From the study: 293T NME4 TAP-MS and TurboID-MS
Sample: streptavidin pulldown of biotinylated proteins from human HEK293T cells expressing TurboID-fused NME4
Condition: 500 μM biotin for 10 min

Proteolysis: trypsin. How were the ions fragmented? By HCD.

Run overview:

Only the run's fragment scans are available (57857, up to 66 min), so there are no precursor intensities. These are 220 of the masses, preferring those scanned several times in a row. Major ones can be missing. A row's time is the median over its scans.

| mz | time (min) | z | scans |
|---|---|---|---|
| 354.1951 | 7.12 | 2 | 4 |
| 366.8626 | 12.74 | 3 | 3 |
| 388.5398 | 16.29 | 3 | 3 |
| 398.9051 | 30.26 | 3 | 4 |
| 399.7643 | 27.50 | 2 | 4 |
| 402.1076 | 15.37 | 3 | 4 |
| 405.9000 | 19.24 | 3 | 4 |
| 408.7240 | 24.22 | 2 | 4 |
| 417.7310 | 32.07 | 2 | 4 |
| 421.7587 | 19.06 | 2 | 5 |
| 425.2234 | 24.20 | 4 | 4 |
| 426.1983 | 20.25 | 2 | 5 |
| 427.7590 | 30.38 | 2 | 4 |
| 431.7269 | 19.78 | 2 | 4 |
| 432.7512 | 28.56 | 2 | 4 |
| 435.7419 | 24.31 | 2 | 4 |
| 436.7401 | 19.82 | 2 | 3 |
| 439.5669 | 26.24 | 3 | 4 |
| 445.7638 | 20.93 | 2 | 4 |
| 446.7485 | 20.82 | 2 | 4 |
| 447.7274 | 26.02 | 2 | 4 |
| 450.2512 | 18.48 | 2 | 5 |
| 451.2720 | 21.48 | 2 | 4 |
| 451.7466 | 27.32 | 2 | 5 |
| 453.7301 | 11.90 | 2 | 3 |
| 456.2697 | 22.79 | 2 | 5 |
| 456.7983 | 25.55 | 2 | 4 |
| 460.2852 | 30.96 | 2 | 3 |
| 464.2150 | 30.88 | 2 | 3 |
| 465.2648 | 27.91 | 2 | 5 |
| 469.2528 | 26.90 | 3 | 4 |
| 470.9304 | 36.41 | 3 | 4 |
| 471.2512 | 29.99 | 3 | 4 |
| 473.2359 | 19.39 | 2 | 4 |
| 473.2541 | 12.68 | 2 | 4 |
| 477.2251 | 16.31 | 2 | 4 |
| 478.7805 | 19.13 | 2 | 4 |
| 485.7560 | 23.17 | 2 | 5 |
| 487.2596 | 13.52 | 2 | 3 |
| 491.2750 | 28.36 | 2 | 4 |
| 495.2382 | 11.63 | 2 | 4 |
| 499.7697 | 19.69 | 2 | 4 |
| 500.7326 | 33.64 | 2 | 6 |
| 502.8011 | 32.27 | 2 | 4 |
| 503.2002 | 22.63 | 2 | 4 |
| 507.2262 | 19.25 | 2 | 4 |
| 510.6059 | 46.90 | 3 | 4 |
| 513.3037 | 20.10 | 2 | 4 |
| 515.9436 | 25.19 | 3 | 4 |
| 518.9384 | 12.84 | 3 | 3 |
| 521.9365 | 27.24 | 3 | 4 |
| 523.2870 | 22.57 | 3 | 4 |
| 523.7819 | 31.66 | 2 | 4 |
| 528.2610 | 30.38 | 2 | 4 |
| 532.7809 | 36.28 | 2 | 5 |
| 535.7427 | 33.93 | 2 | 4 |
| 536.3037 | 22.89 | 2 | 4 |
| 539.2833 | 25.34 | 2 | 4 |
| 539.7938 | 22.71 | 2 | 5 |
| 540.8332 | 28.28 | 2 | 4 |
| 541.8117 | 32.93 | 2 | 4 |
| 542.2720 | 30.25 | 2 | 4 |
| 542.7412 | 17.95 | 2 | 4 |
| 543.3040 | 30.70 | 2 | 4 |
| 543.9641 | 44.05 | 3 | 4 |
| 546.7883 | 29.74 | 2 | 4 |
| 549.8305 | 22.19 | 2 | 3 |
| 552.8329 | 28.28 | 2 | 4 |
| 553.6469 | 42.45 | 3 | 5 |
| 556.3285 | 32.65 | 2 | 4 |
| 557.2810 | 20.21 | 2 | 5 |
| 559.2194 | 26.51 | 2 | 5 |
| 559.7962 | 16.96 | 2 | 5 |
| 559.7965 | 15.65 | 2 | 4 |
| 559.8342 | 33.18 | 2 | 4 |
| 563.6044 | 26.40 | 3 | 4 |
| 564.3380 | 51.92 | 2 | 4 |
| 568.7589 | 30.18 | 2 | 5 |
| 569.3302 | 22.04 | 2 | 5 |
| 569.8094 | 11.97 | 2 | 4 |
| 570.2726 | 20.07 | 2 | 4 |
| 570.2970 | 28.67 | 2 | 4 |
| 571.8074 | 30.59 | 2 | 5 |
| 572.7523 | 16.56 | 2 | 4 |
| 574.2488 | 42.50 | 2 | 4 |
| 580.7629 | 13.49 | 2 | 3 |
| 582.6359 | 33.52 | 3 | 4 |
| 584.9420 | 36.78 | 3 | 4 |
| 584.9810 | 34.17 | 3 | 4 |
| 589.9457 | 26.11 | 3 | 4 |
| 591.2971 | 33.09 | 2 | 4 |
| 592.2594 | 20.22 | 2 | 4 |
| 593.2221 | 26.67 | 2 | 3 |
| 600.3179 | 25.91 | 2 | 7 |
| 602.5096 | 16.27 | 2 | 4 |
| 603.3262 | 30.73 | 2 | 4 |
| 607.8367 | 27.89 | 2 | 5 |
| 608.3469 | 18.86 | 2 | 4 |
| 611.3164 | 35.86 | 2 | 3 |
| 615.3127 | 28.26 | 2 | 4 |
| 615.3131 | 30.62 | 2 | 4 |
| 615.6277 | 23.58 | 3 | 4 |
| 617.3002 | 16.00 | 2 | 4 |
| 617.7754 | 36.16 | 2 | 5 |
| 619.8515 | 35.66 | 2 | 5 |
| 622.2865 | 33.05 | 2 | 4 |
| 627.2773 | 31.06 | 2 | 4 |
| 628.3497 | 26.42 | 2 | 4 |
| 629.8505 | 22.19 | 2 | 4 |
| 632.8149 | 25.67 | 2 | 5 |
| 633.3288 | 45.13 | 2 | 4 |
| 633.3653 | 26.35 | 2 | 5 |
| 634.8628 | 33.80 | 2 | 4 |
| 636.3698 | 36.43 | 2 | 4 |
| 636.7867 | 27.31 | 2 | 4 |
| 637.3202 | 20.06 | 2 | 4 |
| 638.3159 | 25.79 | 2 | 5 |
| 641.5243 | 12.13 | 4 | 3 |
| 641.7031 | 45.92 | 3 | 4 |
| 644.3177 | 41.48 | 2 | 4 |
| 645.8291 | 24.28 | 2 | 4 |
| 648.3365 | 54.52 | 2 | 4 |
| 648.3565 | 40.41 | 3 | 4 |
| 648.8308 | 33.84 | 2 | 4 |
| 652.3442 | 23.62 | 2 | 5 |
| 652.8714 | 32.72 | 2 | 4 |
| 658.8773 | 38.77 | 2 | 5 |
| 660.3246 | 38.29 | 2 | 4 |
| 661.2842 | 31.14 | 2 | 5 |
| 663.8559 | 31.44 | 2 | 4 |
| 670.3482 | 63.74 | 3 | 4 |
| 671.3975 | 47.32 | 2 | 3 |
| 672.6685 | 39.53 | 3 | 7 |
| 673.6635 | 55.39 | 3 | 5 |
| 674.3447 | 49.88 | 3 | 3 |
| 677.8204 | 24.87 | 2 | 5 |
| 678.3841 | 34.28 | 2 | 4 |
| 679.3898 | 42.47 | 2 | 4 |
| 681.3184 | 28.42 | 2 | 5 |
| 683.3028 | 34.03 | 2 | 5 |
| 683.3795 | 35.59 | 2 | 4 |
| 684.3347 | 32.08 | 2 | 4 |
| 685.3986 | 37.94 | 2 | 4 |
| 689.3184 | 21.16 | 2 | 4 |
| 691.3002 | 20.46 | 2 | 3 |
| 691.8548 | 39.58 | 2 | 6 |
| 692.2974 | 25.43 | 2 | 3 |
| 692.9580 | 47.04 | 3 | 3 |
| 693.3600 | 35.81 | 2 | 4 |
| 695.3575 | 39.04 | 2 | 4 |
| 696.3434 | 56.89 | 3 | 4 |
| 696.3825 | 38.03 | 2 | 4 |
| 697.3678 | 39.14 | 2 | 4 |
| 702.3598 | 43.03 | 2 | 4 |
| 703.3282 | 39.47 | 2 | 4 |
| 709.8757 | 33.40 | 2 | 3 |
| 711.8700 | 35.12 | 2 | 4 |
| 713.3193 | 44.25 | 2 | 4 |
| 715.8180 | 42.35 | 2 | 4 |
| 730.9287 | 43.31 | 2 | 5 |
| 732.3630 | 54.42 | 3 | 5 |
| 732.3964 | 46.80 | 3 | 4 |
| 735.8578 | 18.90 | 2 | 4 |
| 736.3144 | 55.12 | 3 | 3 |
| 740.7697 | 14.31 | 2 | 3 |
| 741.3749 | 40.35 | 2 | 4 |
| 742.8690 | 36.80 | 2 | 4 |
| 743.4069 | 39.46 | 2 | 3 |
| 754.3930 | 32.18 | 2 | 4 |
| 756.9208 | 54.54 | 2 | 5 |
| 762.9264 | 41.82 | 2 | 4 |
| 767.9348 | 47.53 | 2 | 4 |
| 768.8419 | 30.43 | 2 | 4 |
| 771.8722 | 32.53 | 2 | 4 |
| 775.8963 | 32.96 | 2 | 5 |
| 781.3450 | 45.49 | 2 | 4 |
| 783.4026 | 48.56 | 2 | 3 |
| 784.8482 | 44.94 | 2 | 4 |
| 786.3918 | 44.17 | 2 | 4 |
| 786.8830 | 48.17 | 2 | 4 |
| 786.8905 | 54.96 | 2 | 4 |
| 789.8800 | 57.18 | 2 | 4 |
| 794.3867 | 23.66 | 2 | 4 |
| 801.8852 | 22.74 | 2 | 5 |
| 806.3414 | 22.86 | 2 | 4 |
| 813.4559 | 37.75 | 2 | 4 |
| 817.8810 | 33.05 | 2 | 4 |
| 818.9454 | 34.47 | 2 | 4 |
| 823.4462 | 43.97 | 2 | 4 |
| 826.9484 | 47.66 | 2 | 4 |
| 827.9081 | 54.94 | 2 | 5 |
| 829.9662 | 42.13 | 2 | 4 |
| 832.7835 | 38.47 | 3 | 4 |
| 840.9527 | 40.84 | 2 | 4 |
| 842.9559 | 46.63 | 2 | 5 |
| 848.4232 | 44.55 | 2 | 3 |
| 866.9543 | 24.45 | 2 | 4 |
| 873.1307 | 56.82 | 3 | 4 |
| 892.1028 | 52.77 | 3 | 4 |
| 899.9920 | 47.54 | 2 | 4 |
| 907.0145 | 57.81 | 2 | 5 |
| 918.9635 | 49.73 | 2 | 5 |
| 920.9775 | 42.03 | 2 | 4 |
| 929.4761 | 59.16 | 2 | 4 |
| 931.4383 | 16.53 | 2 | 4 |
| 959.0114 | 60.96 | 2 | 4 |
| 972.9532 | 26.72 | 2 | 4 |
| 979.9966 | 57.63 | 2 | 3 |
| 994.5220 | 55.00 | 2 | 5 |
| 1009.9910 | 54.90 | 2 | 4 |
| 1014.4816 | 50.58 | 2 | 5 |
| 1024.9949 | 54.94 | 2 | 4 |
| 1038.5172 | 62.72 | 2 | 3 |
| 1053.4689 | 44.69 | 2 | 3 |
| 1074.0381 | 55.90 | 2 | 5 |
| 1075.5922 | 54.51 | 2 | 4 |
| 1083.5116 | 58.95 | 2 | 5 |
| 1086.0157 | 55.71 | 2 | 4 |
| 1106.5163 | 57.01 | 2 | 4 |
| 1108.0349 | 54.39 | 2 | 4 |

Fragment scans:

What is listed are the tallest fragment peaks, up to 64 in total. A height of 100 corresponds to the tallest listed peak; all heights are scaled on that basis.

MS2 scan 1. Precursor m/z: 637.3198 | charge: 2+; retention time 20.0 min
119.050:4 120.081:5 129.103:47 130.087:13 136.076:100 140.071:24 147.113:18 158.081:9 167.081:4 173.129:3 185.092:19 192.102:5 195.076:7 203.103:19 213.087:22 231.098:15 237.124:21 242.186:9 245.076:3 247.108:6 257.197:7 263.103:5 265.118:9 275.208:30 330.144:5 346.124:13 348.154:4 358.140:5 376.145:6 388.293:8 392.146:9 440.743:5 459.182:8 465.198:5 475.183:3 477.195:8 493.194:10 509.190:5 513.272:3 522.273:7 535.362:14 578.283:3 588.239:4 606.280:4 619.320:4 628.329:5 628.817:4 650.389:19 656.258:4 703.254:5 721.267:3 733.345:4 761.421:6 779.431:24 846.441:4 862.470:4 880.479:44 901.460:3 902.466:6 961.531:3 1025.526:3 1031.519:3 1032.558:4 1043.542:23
Candidate sequences: {"ETYTEDFIKK": 0.99}
From: Small ribosomal subunit protein uS9m (MRPS9, P82933)
Peak labels:
ion	m/z
imm(Y)	136.08
y1-H2O	129.10
y7	880.48
y2	275.21
y6	779.43
y8	1043.54
b2-H2O	213.09
internal TY-CO	237.12
y5	650.39
a2	203.10
y1	147.11
b2	231.10
y4	535.36
y1-NH3	130.09
internal TED	346.12
internal TEDF	493.19
internal TY	265.12
internal EDF	392.15
internal IK	242.19
y3	388.29
b4-H2O	477.20
y2-H2O	257.20
y8^2	522.27
y6-H2O	761.42
internal TY-H2O	247.11
internal DF	263.10
y7^2	440.74
internal YTED	509.19
imm(F)	120.08
y7-H2O	862.47
b6-H2O	721.27
y8-H2O	1025.53
y8-H2O^2	513.27
internal ED	245.08

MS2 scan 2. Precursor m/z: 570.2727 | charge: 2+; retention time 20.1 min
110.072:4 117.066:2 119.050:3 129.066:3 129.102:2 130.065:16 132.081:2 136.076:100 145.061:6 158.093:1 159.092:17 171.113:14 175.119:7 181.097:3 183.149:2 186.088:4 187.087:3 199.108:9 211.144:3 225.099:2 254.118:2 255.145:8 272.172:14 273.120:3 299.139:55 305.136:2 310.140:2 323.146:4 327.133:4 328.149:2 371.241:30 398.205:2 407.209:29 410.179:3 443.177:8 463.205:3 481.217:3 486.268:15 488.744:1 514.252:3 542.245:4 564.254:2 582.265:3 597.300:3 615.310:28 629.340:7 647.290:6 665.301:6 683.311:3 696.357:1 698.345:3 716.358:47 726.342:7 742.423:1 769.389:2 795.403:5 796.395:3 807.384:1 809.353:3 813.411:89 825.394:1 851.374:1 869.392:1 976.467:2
Candidate sequences: {"YYPTEDVPR": 0.99}
From: Large ribosomal subunit protein eL6 (RPL6, Q02878)
Peak labels:
ion	m/z
imm(Y)	136.08
y7	813.41
a2	299.14
y6	716.36
y3	371.24
y7^2	407.21
y5	615.31
y4	486.27
y2	272.17
internal PT-CO	171.11
internal PT	199.11
internal PTED	443.18
y2-NH3	255.15
y1	175.12
y7-H2O	795.40
internal PTEDV	542.25
b2	327.13
internal PT-H2O	181.10
y6-H2O	698.35
y5-H2O	597.30
internal PTE-H2O	310.14
y7-H2O^2	398.21
internal PTE	328.15
y8	976.47
y1-NH3	158.09
y8^2	488.74

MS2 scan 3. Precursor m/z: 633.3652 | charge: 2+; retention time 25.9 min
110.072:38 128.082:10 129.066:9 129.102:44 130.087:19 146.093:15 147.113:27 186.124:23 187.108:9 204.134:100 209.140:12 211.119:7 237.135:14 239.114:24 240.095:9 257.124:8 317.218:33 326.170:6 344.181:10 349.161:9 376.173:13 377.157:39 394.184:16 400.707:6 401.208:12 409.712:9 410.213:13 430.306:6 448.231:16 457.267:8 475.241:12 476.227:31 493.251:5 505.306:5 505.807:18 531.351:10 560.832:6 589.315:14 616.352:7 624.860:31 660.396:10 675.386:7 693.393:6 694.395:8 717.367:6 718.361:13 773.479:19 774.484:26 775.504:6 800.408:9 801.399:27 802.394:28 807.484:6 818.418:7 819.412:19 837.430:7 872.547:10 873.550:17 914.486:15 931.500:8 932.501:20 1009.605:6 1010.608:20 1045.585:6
Candidate sequences: {"QQHVIETLIGK": 0.99}
From: T-complex protein 1 subunit epsilon (CCT5, P48643)
Peak labels:
ion	m/z
y2	204.13
y1-H2O	129.10
b3-NH3	377.16
imm(H)	110.07
y3	317.22
b4-NH3	476.23
y1	147.11
b2-H2O	239.11
y2-H2O	186.12
y1-NH3	130.09
y7	773.48
b3	394.18
b5-NH3	589.32
internal HV	237.14
b3-H2O	376.17
internal HV-CO	209.14
b4-H2O	475.24
y5	531.35
y8	872.55
y6	660.40
internal IET	344.18
y2-NH3	187.11
b7-H2O^2	409.71
b2-NH3	240.10
internal IETL	457.27
b2	257.12
b8-H2O	931.50
b7-H2O	818.42
y9	1009.61
internal IET-H2O	326.17
y4	430.31
b6-H2O	717.37
y9^2	505.31
b4	493.25

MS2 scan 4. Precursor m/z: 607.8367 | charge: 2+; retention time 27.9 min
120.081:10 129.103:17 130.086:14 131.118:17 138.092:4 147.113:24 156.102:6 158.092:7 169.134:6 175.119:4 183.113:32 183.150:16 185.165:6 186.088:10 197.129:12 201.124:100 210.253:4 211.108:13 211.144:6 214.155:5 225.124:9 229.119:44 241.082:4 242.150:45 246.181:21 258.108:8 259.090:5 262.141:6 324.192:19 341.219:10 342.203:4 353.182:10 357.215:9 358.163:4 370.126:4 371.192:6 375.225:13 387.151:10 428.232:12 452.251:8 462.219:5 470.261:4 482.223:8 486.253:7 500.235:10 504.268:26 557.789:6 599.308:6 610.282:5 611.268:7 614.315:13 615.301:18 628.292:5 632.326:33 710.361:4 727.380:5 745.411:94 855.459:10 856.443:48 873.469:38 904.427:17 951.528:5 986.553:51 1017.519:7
Candidate sequences: {"EVLQLQEEVK": 0.99}
From: Small ribosomal subunit protein mS26 (MRPS26, Q9BYN8)
Peak labels:
ion	m/z
a2	201.12
y6	745.41
y8	986.55
y7-NH3	856.44
internal LQ	242.15
b2	229.12
y7	873.47
y5	632.33
y4	504.27
y1	147.11
y2	246.18
b3-H2O	324.19
y5-NH3	615.30
y1-H2O	129.10
y1-NH3	130.09
b2-H2O	211.11
y3	375.23
y5-H2O	614.32
y7-H2O^2	428.23
internal LQE-H2O	353.18
internal VLQ	341.22
y7-H2O	855.46
internal QEE	387.15
internal LQEE	500.24
y3-H2O	357.22
internal QE	258.11
b4-H2O	452.25
y4-H2O	486.25
internal LQE	371.19
internal LQ-CO	214.16
b3	342.20
internal EEV	358.16
b4	470.26

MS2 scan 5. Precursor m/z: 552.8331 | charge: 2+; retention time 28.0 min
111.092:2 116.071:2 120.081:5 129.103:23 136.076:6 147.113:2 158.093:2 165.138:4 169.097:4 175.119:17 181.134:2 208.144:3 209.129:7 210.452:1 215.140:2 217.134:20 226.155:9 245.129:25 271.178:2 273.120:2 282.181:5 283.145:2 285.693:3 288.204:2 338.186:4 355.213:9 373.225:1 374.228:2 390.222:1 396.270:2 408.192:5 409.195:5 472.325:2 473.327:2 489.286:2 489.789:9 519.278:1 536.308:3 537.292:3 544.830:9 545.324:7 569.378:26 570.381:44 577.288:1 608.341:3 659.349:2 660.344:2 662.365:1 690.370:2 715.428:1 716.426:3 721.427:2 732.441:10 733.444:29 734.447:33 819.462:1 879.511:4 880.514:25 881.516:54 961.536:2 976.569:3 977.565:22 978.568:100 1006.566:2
Candidate sequences: {"KPFYPALIR": 0.99}
From: Nucleoside diphosphate kinase, mitochondrial (NME4, O00746)
Peak labels:
ion	m/z
y5	569.38
y1	175.12
y6	732.44
b2	226.16
b3-H2O	355.21
b2-NH3	209.13
imm(Y)	136.08
imm(F)	120.08
y7	879.51
y8	976.57
b2-H2O	208.14
y1-NH3	158.09
y2-NH3	271.18
y4	472.33
y2	288.20
b3	373.23

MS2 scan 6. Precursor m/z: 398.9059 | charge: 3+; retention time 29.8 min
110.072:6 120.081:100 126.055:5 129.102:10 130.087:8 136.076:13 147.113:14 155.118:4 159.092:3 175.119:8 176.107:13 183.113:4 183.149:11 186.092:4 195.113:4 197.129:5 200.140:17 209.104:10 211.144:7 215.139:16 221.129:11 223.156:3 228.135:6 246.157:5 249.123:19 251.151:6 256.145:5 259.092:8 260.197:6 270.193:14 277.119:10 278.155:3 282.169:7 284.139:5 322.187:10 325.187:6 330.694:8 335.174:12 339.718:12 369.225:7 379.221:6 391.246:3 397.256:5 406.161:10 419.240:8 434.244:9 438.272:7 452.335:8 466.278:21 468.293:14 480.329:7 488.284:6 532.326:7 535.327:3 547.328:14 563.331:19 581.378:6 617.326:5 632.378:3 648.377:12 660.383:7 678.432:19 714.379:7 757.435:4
Candidate sequences: {"NLPLPPPPPPR": 0.99}
From: Heterogeneous nuclear ribonucleoprotein K (HNRNPK, P61978)
Peak labels:
ion	m/z
y4	466.28
y5	563.33
a2	200.14
y6^2	330.69
y1	175.12
y3	369.23
b4	438.27
y6	660.38
y5^2	282.17
b3	325.19
y7^2	379.22
b2	228.14
y7	757.44
b5	535.33
b6	632.38

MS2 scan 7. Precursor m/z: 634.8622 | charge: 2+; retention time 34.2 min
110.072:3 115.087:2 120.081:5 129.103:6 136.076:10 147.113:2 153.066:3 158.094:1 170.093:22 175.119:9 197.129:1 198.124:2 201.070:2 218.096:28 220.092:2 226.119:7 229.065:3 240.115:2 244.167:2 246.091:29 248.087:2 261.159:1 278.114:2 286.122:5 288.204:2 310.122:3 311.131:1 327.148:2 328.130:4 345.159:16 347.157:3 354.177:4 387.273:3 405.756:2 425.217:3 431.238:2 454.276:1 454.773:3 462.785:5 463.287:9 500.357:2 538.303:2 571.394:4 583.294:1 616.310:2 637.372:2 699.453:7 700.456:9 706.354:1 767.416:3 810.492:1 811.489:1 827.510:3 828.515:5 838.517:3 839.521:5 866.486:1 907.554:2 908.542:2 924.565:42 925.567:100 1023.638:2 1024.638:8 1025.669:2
Candidate sequences: {"NMVPQQALVIR": 0.99}
From: Sodium/potassium-transporting ATPase subunit alpha-1 (ATP1A1, P05023) (or a close relative)
Peak labels:
ion	m/z
y8	924.57
b2	246.09
a2	218.10
b3	345.16
y1	175.12
y6	699.45
y8^2	462.79
internal PQQ	354.18
b3-NH3	328.13
y5	571.39
internal PQQA	425.22
y7	827.51
b2-NH3	229.07
y3	387.27
y9	1023.64
internal PQQAL	538.30
internal PQQALV	637.37
y4	500.36
y2	288.20
b3-H2O	327.15
y8-NH3^2	454.28
y1-NH3	158.09
y7-NH3	810.49

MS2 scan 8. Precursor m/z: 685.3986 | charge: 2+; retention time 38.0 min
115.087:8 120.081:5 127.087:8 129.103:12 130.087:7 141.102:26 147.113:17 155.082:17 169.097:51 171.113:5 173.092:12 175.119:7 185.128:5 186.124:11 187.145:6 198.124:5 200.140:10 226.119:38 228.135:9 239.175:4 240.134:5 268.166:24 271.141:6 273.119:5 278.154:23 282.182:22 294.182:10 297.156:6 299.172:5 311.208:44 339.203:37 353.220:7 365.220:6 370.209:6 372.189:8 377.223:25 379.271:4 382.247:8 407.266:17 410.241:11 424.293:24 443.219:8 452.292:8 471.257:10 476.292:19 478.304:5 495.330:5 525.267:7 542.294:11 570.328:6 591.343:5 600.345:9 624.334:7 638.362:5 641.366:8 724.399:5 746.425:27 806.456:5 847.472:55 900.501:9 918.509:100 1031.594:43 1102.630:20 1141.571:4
Candidate sequences: {"LGPALATGNVVVMK": 0.99}
From: Aldehyde dehydrogenase, mitochondrial (ALDH2, P05091)
Peak labels:
ion	m/z
y9	918.51
y8	847.47
internal PA	169.10
a4	311.21
y10	1031.59
internal GPA	226.12
b4	339.20
y7	746.43
internal PA-CO	141.10
y3	377.22
a5	424.29
b3	268.17
y2	278.15
internal PAL	282.18
y11	1102.63
y4	476.29
y1	147.11
internal GP	155.08
y1-H2O	129.10
internal AT	173.09
y9-H2O	900.50
y12^2	600.35
b5	452.29
internal TGNV	372.19
internal GP-CO	127.09
internal PALA	353.22
y1-NH3	130.09
internal GNVV	370.21
internal GNV	271.14
y12-H2O^2	591.34
internal TGN	273.12
b2	171.11
internal AL	185.13

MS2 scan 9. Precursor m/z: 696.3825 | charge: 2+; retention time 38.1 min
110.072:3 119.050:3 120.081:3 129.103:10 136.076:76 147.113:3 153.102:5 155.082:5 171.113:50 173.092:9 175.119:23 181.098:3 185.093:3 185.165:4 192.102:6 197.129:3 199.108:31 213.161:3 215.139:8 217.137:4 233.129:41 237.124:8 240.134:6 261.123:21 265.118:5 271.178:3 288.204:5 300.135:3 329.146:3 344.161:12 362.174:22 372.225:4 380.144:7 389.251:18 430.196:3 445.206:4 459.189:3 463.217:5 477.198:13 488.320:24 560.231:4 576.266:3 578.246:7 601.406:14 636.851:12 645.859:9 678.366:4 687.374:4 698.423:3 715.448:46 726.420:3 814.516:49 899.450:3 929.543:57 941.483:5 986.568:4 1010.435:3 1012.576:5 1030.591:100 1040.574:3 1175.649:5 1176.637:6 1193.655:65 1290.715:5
Candidate sequences: {"TPYTDVNIVTIR": 0.99}
From: Isocitrate dehydrogenase [NAD] subunit alpha, mitochondrial (IDH3A, P50213)
Peak labels:
ion	m/z
y9	1030.59
imm(Y)	136.08
y10	1193.66
y8	929.54
a2	171.11
y7	814.52
y6	715.45
internal PY-CO	233.13
b2	199.11
y4	488.32
y1	175.12
b3	362.17
internal PY	261.12
y3	389.25
y5	601.41
internal PYTD	477.20
y11-H2O^2	636.85
b3-H2O	344.16
y11^2	645.86
internal TI	215.14
internal YT-CO	237.12
b5	578.25
internal YTD	380.14
y10-NH3	1176.64
internal YT	265.12
b4	463.22
y2	288.20
y10-H2O	1175.65
y11	1290.72
y9-H2O	1012.58
b4-H2O	445.21
b5-H2O	560.23
y3-NH3	372.23
internal IV-CO	185.17
precursor-H2O^2	687.37
internal PYTDV	576.27
y6-NH3	698.42
internal TI-H2O	197.13
internal DVN	329.15
b2-H2O	181.10
internal TDVN	430.20
internal IV	213.16
y2-NH3	271.18

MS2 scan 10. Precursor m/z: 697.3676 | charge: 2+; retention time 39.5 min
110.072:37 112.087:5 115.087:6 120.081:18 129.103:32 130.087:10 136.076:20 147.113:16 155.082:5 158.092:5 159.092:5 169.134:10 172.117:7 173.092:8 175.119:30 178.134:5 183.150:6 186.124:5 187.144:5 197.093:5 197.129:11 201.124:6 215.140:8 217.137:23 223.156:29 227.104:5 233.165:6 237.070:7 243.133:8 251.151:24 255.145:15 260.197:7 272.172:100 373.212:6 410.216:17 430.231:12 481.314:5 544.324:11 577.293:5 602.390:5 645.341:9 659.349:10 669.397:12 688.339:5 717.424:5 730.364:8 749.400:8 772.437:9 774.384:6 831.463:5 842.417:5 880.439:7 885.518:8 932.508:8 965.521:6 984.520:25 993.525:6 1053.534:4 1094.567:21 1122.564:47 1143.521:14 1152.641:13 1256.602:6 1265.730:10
Candidate sequences: {"VN[Ammonia-loss]GRPLEMIEPR": 0.70}
From: Small ribosomal subunit protein uS9 (RPS16, P62249), if the peptide is right
Peak labels:
ion	m/z
y2	272.17
b10	1122.56
y1	175.12
y8	984.52
a10	1094.57
b4	410.22
y2-NH3	255.15
y5	645.34
b7	749.40
b8	880.44
b9	993.53
y6	774.38
a9	965.52
y1-NH3	158.09
imm(R-NH3)	112.09
b2	197.09

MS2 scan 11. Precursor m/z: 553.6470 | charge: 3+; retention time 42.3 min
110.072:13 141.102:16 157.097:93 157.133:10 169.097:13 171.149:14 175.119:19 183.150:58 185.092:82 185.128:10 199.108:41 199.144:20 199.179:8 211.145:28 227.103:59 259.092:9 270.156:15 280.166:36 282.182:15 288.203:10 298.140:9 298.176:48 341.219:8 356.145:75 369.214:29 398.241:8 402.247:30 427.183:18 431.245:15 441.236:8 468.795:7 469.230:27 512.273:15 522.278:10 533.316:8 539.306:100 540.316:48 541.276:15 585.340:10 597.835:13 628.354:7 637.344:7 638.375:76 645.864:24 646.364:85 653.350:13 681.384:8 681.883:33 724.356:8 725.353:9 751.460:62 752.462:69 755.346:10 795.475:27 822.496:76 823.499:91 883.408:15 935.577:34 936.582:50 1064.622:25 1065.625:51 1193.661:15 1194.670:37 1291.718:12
Candidate sequences: {"SPIAPEELALVHNLR": 0.99}
From: Small ribosomal subunit protein mS29 (DAP3, P51398)
Peak labels:
ion	m/z
y4	539.31
a2	157.10
b2	185.09
y5	638.38
y7	822.50
internal PEE	356.15
y6	751.46
internal PE	227.10
internal PI-CO	183.15
b3	298.18
internal PE-CO	199.11
b3-H2O	280.17
y8	935.58
y3	402.25
b4	369.21
internal PI	211.15
internal PEEL	469.23
y9	1064.62
y11^2	645.86
y1	175.12
internal APEE	427.18
internal AP-CO	141.10
internal PIA	282.18
y10	1193.66
y4^2	270.16
internal AP	169.10
internal PEELAL	653.35
imm(H)	110.07
internal IA	185.13
y4-NH3	522.28
internal IA-CO	157.13
y2	288.20
internal EE	259.09
internal APE	298.14
a4	341.22
b7	724.36
y12^2	681.38
y11-NH3^2	637.34

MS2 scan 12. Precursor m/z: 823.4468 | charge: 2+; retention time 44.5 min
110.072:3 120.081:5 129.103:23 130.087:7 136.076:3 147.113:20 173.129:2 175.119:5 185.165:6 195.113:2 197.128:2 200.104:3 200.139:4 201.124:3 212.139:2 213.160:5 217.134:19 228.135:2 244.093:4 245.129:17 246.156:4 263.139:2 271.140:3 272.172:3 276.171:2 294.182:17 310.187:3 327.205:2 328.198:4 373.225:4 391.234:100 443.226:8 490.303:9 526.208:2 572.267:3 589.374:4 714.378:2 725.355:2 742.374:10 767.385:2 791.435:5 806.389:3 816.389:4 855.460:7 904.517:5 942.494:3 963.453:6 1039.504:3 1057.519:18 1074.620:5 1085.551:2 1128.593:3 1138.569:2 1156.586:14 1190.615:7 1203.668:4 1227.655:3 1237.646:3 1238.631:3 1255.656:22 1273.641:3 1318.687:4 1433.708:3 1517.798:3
Candidate sequences: {"KAQDEGLLSDVVPFK": 0.99}
From: Trifunctional enzyme subunit beta, mitochondrial (HADHB, P55084)
Peak labels:
ion	m/z
y3	391.23
y1-H2O	129.10
b12	1255.66
y1	147.11
internal PF-CO	217.13
b10	1057.52
internal PF	245.13
y2	294.18
b11	1156.59
b7	742.37
y4	490.30
b4	443.23
y1-NH3	130.09
b8	855.46
y7	791.44
y8	904.52
y10	1074.62
imm(F)	120.08
y3-H2O	373.23
y5	589.37
y12	1318.69
b3	328.20
b2	200.14
internal QD	244.09
y11	1203.67
b12-NH3	1238.63
b5	572.27
internal AQ	200.10
b3-H2O	310.19
a12	1227.66
a11	1128.59
y14	1517.80
b12-H2O	1237.65
b9	942.49
internal LS	201.12
b10-H2O	1039.50
a7	714.38
b11-H2O	1138.57
y2-H2O	276.17
internal LS-CO	173.13
internal VP	197.13

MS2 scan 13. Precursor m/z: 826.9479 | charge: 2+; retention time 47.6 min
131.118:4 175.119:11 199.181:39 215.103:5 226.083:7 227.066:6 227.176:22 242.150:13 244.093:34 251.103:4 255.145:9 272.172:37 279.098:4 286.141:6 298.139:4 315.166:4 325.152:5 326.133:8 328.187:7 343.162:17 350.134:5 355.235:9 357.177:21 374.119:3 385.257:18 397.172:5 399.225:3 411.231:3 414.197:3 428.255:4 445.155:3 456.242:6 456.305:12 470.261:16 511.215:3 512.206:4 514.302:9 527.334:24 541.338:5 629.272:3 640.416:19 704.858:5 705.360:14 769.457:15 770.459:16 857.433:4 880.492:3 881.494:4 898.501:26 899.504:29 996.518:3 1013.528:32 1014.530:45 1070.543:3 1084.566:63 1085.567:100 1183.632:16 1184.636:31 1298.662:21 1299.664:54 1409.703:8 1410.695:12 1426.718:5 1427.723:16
Candidate sequences: {"ILQDVADEEIAALPR": 0.99}
From: Small ribosomal subunit protein uS14m (MRPS14, O60783)
Peak labels:
ion	m/z
y10	1084.57
a2	199.18
y2	272.17
internal QD	244.09
y9	1013.53
y8 13C	899.50
y8	898.50
y5	527.33
b2	227.18
y12	1298.66
internal LQD	357.18
y6	640.42
y3	385.26
internal QDV	343.16
y11	1183.63
b4	470.26
y7	769.46
internal LQ	242.15
y13-NH3 13C	1410.70
y1	175.12
y2-NH3	255.15
b3	355.24
y13-NH3	1409.70
internal DVA	286.14
y13	1426.72
internal DV	215.10
y13-H2O^2	704.86
internal DEE	374.12
y8-H2O	880.49
internal ADEE	445.16
internal QDVA	414.20

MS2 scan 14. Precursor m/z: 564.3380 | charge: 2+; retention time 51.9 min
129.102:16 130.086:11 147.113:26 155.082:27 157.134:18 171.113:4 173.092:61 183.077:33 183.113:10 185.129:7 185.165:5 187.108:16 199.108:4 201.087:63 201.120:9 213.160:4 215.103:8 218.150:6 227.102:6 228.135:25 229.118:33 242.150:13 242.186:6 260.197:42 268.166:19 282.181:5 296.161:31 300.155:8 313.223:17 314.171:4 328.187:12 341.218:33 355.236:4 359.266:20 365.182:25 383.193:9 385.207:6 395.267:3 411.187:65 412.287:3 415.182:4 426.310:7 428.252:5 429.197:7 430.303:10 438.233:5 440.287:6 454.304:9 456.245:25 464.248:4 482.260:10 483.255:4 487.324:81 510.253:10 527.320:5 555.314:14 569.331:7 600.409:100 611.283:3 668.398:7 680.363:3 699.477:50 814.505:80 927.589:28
Candidate sequences: {"EALDVLGAVLK": 0.99}
From: Small ribosomal subunit protein mS27 (MRPS27, Q92552)
Peak labels:
ion	m/z
y6	600.41
y5	487.32
y8	814.51
b4-H2O	411.19
b2	201.09
a2	173.09
y7	699.48
y2	260.20
internal LD	229.12
internal VLGA	341.22
b2-H2O	183.08
b3-H2O	296.16
y9	927.59
y1	147.11
internal GAV	228.14
y3	359.27
internal AL-CO	157.13
y1-H2O	129.10
internal DV-CO	187.11
internal LGA	242.15
internal LDV	328.19
y1-NH3	130.09
y4	430.30
b5-H2O	510.25
internal DV	215.10
internal ALD	300.16
b4	429.20
internal AL	185.13
y2-H2O	242.19
internal DVLG	385.21
internal VL-CO	185.17
internal VL	213.16
b3	314.17
internal LG	171.11
b7-H2O	680.36

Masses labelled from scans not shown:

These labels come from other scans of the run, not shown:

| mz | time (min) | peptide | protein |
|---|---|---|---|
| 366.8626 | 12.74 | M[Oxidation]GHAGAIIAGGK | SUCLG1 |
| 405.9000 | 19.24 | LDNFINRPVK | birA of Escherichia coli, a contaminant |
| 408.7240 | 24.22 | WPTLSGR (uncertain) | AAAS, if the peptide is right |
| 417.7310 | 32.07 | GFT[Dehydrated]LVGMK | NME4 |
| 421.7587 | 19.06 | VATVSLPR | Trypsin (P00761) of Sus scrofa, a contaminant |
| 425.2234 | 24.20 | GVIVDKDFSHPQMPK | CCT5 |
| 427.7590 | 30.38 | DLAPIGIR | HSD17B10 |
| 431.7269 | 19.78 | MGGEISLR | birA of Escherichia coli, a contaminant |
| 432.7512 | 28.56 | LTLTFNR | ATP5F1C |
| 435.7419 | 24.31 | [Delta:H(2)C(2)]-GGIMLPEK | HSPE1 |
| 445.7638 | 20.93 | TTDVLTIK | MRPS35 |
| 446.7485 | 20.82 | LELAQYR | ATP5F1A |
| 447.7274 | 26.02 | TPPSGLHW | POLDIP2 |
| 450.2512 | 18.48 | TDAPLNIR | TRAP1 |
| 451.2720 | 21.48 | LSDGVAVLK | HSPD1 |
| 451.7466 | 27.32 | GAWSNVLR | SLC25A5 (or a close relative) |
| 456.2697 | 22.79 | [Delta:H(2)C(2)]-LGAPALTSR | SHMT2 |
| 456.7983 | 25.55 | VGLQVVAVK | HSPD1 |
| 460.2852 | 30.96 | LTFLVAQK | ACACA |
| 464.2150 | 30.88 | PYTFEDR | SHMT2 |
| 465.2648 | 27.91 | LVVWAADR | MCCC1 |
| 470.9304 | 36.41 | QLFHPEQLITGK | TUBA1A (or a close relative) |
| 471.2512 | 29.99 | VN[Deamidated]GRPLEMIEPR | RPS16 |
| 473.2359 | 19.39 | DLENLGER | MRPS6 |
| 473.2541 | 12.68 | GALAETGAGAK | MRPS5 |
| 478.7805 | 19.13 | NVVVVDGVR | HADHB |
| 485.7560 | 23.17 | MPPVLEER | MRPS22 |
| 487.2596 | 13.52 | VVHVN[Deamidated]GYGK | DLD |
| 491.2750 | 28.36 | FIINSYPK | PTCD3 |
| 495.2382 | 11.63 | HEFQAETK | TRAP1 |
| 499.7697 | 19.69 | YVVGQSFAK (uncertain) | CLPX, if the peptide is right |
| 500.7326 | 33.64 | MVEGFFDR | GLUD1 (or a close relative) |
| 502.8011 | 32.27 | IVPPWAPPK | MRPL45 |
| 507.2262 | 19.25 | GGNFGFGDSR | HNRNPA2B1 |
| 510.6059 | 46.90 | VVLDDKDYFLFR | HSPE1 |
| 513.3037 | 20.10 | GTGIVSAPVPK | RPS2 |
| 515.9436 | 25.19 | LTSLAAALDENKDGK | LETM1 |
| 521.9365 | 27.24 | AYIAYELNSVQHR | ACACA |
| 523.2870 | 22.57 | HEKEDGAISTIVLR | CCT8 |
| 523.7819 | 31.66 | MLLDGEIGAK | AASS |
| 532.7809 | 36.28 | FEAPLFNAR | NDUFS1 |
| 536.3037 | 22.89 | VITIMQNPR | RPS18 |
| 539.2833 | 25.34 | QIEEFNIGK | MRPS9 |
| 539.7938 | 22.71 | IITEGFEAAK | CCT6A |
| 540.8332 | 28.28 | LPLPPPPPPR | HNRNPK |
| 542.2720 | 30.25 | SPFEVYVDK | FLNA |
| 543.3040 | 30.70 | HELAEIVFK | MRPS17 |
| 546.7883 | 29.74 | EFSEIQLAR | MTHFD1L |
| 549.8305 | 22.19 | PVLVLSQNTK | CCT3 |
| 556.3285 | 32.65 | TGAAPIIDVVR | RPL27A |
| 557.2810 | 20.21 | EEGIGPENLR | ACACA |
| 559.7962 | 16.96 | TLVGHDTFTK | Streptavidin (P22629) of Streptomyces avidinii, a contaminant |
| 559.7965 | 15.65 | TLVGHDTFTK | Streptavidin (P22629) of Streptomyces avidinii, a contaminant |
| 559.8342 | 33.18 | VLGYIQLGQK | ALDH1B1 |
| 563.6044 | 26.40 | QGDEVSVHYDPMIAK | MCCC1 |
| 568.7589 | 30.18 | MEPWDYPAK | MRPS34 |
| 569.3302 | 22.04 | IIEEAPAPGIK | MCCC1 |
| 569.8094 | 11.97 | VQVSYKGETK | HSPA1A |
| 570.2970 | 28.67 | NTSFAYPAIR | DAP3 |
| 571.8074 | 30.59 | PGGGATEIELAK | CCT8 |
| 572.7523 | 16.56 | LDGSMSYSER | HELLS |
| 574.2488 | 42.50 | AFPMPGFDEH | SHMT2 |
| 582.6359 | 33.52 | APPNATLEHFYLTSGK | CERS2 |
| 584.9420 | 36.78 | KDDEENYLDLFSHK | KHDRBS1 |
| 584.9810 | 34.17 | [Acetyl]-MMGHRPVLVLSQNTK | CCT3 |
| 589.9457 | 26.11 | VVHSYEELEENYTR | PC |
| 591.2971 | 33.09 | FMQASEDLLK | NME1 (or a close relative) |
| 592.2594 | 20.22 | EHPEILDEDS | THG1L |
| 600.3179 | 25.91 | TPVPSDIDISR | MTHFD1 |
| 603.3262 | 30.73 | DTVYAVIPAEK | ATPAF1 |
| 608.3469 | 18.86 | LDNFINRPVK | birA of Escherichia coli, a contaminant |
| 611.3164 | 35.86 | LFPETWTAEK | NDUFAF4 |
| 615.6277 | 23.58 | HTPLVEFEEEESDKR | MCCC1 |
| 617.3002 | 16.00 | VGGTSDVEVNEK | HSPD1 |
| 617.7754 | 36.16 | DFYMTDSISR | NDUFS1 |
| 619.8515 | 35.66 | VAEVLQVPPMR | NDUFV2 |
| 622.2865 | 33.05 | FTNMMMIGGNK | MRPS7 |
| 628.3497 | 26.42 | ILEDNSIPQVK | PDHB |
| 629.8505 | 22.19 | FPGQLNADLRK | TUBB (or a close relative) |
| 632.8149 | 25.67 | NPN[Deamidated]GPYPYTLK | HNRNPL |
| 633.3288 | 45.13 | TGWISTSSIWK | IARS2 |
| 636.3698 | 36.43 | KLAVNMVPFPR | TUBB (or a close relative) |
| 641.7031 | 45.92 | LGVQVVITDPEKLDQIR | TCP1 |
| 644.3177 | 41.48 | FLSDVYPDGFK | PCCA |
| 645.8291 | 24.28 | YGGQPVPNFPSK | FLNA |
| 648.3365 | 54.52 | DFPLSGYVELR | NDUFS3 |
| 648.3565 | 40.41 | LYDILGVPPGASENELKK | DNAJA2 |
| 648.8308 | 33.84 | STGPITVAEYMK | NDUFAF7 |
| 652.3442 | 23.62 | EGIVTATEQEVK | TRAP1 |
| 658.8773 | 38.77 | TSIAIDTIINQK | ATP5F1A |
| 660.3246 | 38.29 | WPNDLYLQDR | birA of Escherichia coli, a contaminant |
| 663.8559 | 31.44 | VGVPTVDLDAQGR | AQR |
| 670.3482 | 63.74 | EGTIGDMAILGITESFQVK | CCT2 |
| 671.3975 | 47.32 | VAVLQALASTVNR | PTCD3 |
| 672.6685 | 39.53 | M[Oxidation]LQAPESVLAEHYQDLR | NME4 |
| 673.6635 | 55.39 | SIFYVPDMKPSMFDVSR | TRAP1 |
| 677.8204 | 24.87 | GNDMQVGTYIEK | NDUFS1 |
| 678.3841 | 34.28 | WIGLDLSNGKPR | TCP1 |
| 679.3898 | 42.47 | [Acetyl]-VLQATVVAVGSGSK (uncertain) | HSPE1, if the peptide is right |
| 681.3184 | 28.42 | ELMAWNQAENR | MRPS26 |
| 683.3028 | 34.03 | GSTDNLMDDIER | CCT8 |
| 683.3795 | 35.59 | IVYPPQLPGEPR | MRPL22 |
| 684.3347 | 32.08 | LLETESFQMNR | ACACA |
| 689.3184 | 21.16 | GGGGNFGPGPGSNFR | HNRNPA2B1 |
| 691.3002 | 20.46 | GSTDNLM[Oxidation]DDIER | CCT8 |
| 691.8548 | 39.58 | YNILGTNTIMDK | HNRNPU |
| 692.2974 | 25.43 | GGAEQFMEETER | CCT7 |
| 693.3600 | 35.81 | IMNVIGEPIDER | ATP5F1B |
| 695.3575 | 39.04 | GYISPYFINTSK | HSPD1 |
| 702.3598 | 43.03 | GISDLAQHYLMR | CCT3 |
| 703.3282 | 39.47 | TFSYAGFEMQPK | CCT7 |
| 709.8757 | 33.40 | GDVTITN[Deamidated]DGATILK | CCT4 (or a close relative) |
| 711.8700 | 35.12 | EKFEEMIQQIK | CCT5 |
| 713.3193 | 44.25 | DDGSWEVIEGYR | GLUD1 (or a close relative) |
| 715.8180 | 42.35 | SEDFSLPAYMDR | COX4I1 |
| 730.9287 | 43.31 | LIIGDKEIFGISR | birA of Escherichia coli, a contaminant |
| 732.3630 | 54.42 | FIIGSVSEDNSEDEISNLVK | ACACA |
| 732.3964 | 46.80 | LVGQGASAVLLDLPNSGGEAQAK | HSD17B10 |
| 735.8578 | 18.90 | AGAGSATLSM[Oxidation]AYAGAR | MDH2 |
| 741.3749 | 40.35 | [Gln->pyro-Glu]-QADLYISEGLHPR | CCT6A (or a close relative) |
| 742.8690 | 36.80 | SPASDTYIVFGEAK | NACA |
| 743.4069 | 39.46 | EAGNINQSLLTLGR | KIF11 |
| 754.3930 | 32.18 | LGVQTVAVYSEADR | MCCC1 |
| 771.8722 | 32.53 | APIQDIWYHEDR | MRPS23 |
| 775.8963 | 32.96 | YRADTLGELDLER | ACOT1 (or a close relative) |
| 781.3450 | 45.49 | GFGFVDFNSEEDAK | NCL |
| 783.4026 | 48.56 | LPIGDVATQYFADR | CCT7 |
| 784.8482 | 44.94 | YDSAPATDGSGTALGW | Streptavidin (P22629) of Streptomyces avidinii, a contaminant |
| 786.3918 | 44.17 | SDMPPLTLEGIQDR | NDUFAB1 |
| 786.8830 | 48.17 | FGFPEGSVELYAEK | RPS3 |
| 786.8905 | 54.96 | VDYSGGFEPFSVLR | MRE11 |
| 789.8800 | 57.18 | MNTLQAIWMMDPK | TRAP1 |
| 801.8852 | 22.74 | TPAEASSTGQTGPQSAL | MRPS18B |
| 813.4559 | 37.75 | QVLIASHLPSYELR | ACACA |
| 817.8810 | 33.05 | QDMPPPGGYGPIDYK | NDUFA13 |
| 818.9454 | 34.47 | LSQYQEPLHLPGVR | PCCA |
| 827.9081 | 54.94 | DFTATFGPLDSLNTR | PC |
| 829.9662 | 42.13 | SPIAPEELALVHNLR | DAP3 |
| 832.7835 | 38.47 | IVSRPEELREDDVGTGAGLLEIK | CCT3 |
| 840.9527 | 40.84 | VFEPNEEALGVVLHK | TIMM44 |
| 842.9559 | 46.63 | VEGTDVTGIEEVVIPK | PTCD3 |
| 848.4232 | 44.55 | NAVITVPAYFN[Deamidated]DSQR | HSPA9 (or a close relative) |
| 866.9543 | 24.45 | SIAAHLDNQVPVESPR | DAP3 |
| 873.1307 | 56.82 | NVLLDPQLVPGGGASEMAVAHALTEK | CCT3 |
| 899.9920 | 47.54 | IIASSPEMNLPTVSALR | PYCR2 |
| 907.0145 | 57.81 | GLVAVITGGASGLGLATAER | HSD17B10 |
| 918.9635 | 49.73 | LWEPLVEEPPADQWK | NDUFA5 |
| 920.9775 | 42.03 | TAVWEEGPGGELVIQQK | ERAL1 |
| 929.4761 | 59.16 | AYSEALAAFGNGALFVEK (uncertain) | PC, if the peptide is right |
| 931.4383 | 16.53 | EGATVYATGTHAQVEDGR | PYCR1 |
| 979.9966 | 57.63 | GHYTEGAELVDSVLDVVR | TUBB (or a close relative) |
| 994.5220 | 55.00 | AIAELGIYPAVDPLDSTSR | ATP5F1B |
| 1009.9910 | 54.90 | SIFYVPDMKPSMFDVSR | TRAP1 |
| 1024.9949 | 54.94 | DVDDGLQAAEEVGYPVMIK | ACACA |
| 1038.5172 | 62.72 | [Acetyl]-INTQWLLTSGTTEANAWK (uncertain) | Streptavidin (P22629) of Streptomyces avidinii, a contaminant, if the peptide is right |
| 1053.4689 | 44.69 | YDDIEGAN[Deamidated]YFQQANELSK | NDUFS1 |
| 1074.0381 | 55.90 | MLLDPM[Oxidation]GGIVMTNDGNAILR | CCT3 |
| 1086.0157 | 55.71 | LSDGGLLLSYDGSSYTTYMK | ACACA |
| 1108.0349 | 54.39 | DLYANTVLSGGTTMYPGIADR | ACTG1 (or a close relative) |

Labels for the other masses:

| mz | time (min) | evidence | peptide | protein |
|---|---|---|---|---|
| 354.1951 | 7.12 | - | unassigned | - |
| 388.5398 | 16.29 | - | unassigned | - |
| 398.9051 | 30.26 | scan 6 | NLPLPPPPPPR | HNRNPK |
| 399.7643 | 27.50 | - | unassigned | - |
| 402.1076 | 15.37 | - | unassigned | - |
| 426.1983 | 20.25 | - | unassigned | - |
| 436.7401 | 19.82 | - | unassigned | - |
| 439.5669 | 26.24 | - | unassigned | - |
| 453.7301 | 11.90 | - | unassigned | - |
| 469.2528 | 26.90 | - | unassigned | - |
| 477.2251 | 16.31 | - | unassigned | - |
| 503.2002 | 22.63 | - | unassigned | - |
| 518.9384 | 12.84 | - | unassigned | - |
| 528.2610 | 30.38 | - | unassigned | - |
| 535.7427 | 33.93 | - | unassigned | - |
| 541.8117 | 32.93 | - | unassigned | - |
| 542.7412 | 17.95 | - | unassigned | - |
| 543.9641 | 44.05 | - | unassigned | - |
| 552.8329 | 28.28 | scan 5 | KPFYPALIR | NME4 |
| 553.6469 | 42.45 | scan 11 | SPIAPEELALVHNLR | DAP3 |
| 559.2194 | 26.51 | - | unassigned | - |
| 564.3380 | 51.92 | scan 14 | EALDVLGAVLK | MRPS27 |
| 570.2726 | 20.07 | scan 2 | YYPTEDVPR | RPL6 |
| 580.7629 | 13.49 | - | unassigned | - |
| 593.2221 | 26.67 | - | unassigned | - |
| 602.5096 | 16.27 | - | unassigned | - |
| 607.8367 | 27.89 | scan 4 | EVLQLQEEVK | MRPS26 |
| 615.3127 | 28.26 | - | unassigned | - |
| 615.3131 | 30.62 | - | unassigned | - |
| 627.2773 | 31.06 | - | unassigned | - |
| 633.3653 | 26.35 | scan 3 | QQHVIETLIGK | CCT5 |
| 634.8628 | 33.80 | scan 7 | NMVPQQALVIR | ATP1A1 (or a close relative) |
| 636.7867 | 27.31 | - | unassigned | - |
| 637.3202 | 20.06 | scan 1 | ETYTEDFIKK | MRPS9 |
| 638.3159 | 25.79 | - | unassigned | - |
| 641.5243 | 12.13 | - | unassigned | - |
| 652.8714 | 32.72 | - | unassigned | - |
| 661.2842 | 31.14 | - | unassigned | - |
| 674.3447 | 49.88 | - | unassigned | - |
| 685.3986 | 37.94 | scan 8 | LGPALATGNVVVMK | ALDH2 |
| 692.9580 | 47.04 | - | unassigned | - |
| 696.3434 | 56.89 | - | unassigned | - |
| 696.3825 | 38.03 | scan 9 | TPYTDVNIVTIR | IDH3A |
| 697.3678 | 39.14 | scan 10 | VN[Ammonia-loss]GRPLEMIEPR (uncertain) | RPS16, if the peptide is right |
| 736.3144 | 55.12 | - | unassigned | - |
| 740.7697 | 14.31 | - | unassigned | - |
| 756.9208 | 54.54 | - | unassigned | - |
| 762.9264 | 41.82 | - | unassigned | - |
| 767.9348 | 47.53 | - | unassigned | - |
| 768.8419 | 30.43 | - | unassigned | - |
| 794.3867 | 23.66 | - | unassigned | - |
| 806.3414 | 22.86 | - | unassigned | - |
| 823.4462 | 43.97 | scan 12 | KAQDEGLLSDVVPFK | HADHB |
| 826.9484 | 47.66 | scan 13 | ILQDVADEEIAALPR | MRPS14 |
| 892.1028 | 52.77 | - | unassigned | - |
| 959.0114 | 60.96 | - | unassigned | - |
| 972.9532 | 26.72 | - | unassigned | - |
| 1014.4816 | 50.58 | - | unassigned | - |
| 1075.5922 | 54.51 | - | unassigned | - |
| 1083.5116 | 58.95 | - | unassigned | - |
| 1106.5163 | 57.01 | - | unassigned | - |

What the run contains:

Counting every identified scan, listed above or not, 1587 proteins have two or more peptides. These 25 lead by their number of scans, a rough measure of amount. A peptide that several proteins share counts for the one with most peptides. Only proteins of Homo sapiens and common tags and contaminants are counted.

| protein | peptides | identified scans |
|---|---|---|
| Streptavidin (P22629, Streptomyces avidinii), a common contaminant | 45 | 1091 |
| Acetyl-CoA carboxylase 1 (ACACA, Q13085) | 128 | 456 |
| Nucleoside diphosphate kinase, mitochondrial (NME4, O00746) | 35 | 387 |
| T-complex protein 1 subunit theta (CCT8, P50990) | 50 | 277 |
| Heat shock protein 75 kDa, mitochondrial (TRAP1, Q12931) | 48 | 275 |
| T-complex protein 1 subunit beta (CCT2, P78371) | 44 | 261 |
| T-complex protein 1 subunit gamma (CCT3, P49368) | 53 | 219 |
| T-complex protein 1 subunit zeta (CCT6A, P40227) | 31 | 215 |
| T-complex protein 1 subunit alpha (TCP1, P17987) | 33 | 209 |
| T-complex protein 1 subunit eta (CCT7, Q99832) | 36 | 198 |
| Stress-70 protein, mitochondrial (HSPA9, P38646) | 45 | 197 |
| T-complex protein 1 subunit delta (CCT4, P50991) | 37 | 181 |
| 60 kDa heat shock protein, mitochondrial (HSPD1, P10809) | 38 | 177 |
| Serine hydroxymethyltransferase, mitochondrial (SHMT2, P34897) | 34 | 174 |
| ATP synthase F(1) complex subunit beta, mitochondrial (ATP5F1B, P06576) | 38 | 173 |
| T-complex protein 1 subunit epsilon (CCT5, P48643) | 41 | 165 |
| 10 kDa heat shock protein, mitochondrial (HSPE1, P61604) | 15 | 142 |
| Bifunctional ligase/repressor BirA (birA, P06709, Escherichia coli), a common contaminant | 23 | 128 |
| ATP synthase F(1) complex subunit alpha, mitochondrial (ATP5F1A, P25705) | 26 | 122 |
| NADH-ubiquinone oxidoreductase 75 kDa subunit, mitochondrial (NDUFS1, P28331) | 33 | 120 |
| Filamin-A (FLNA, P21333) | 68 | 119 |
| Pyruvate carboxylase, mitochondrial (PC, P11498) | 45 | 109 |
| Methylcrotonoyl-CoA carboxylase subunit alpha, mitochondrial (MCCC1, Q96RQ3) | 24 | 109 |
| Neuroblast differentiation-associated protein AHNAK (AHNAK, Q09666) | 87 | 103 |
| Pyrroline-5-carboxylate reductase 1, mitochondrial (PYCR1, P32322) | 23 | 96 |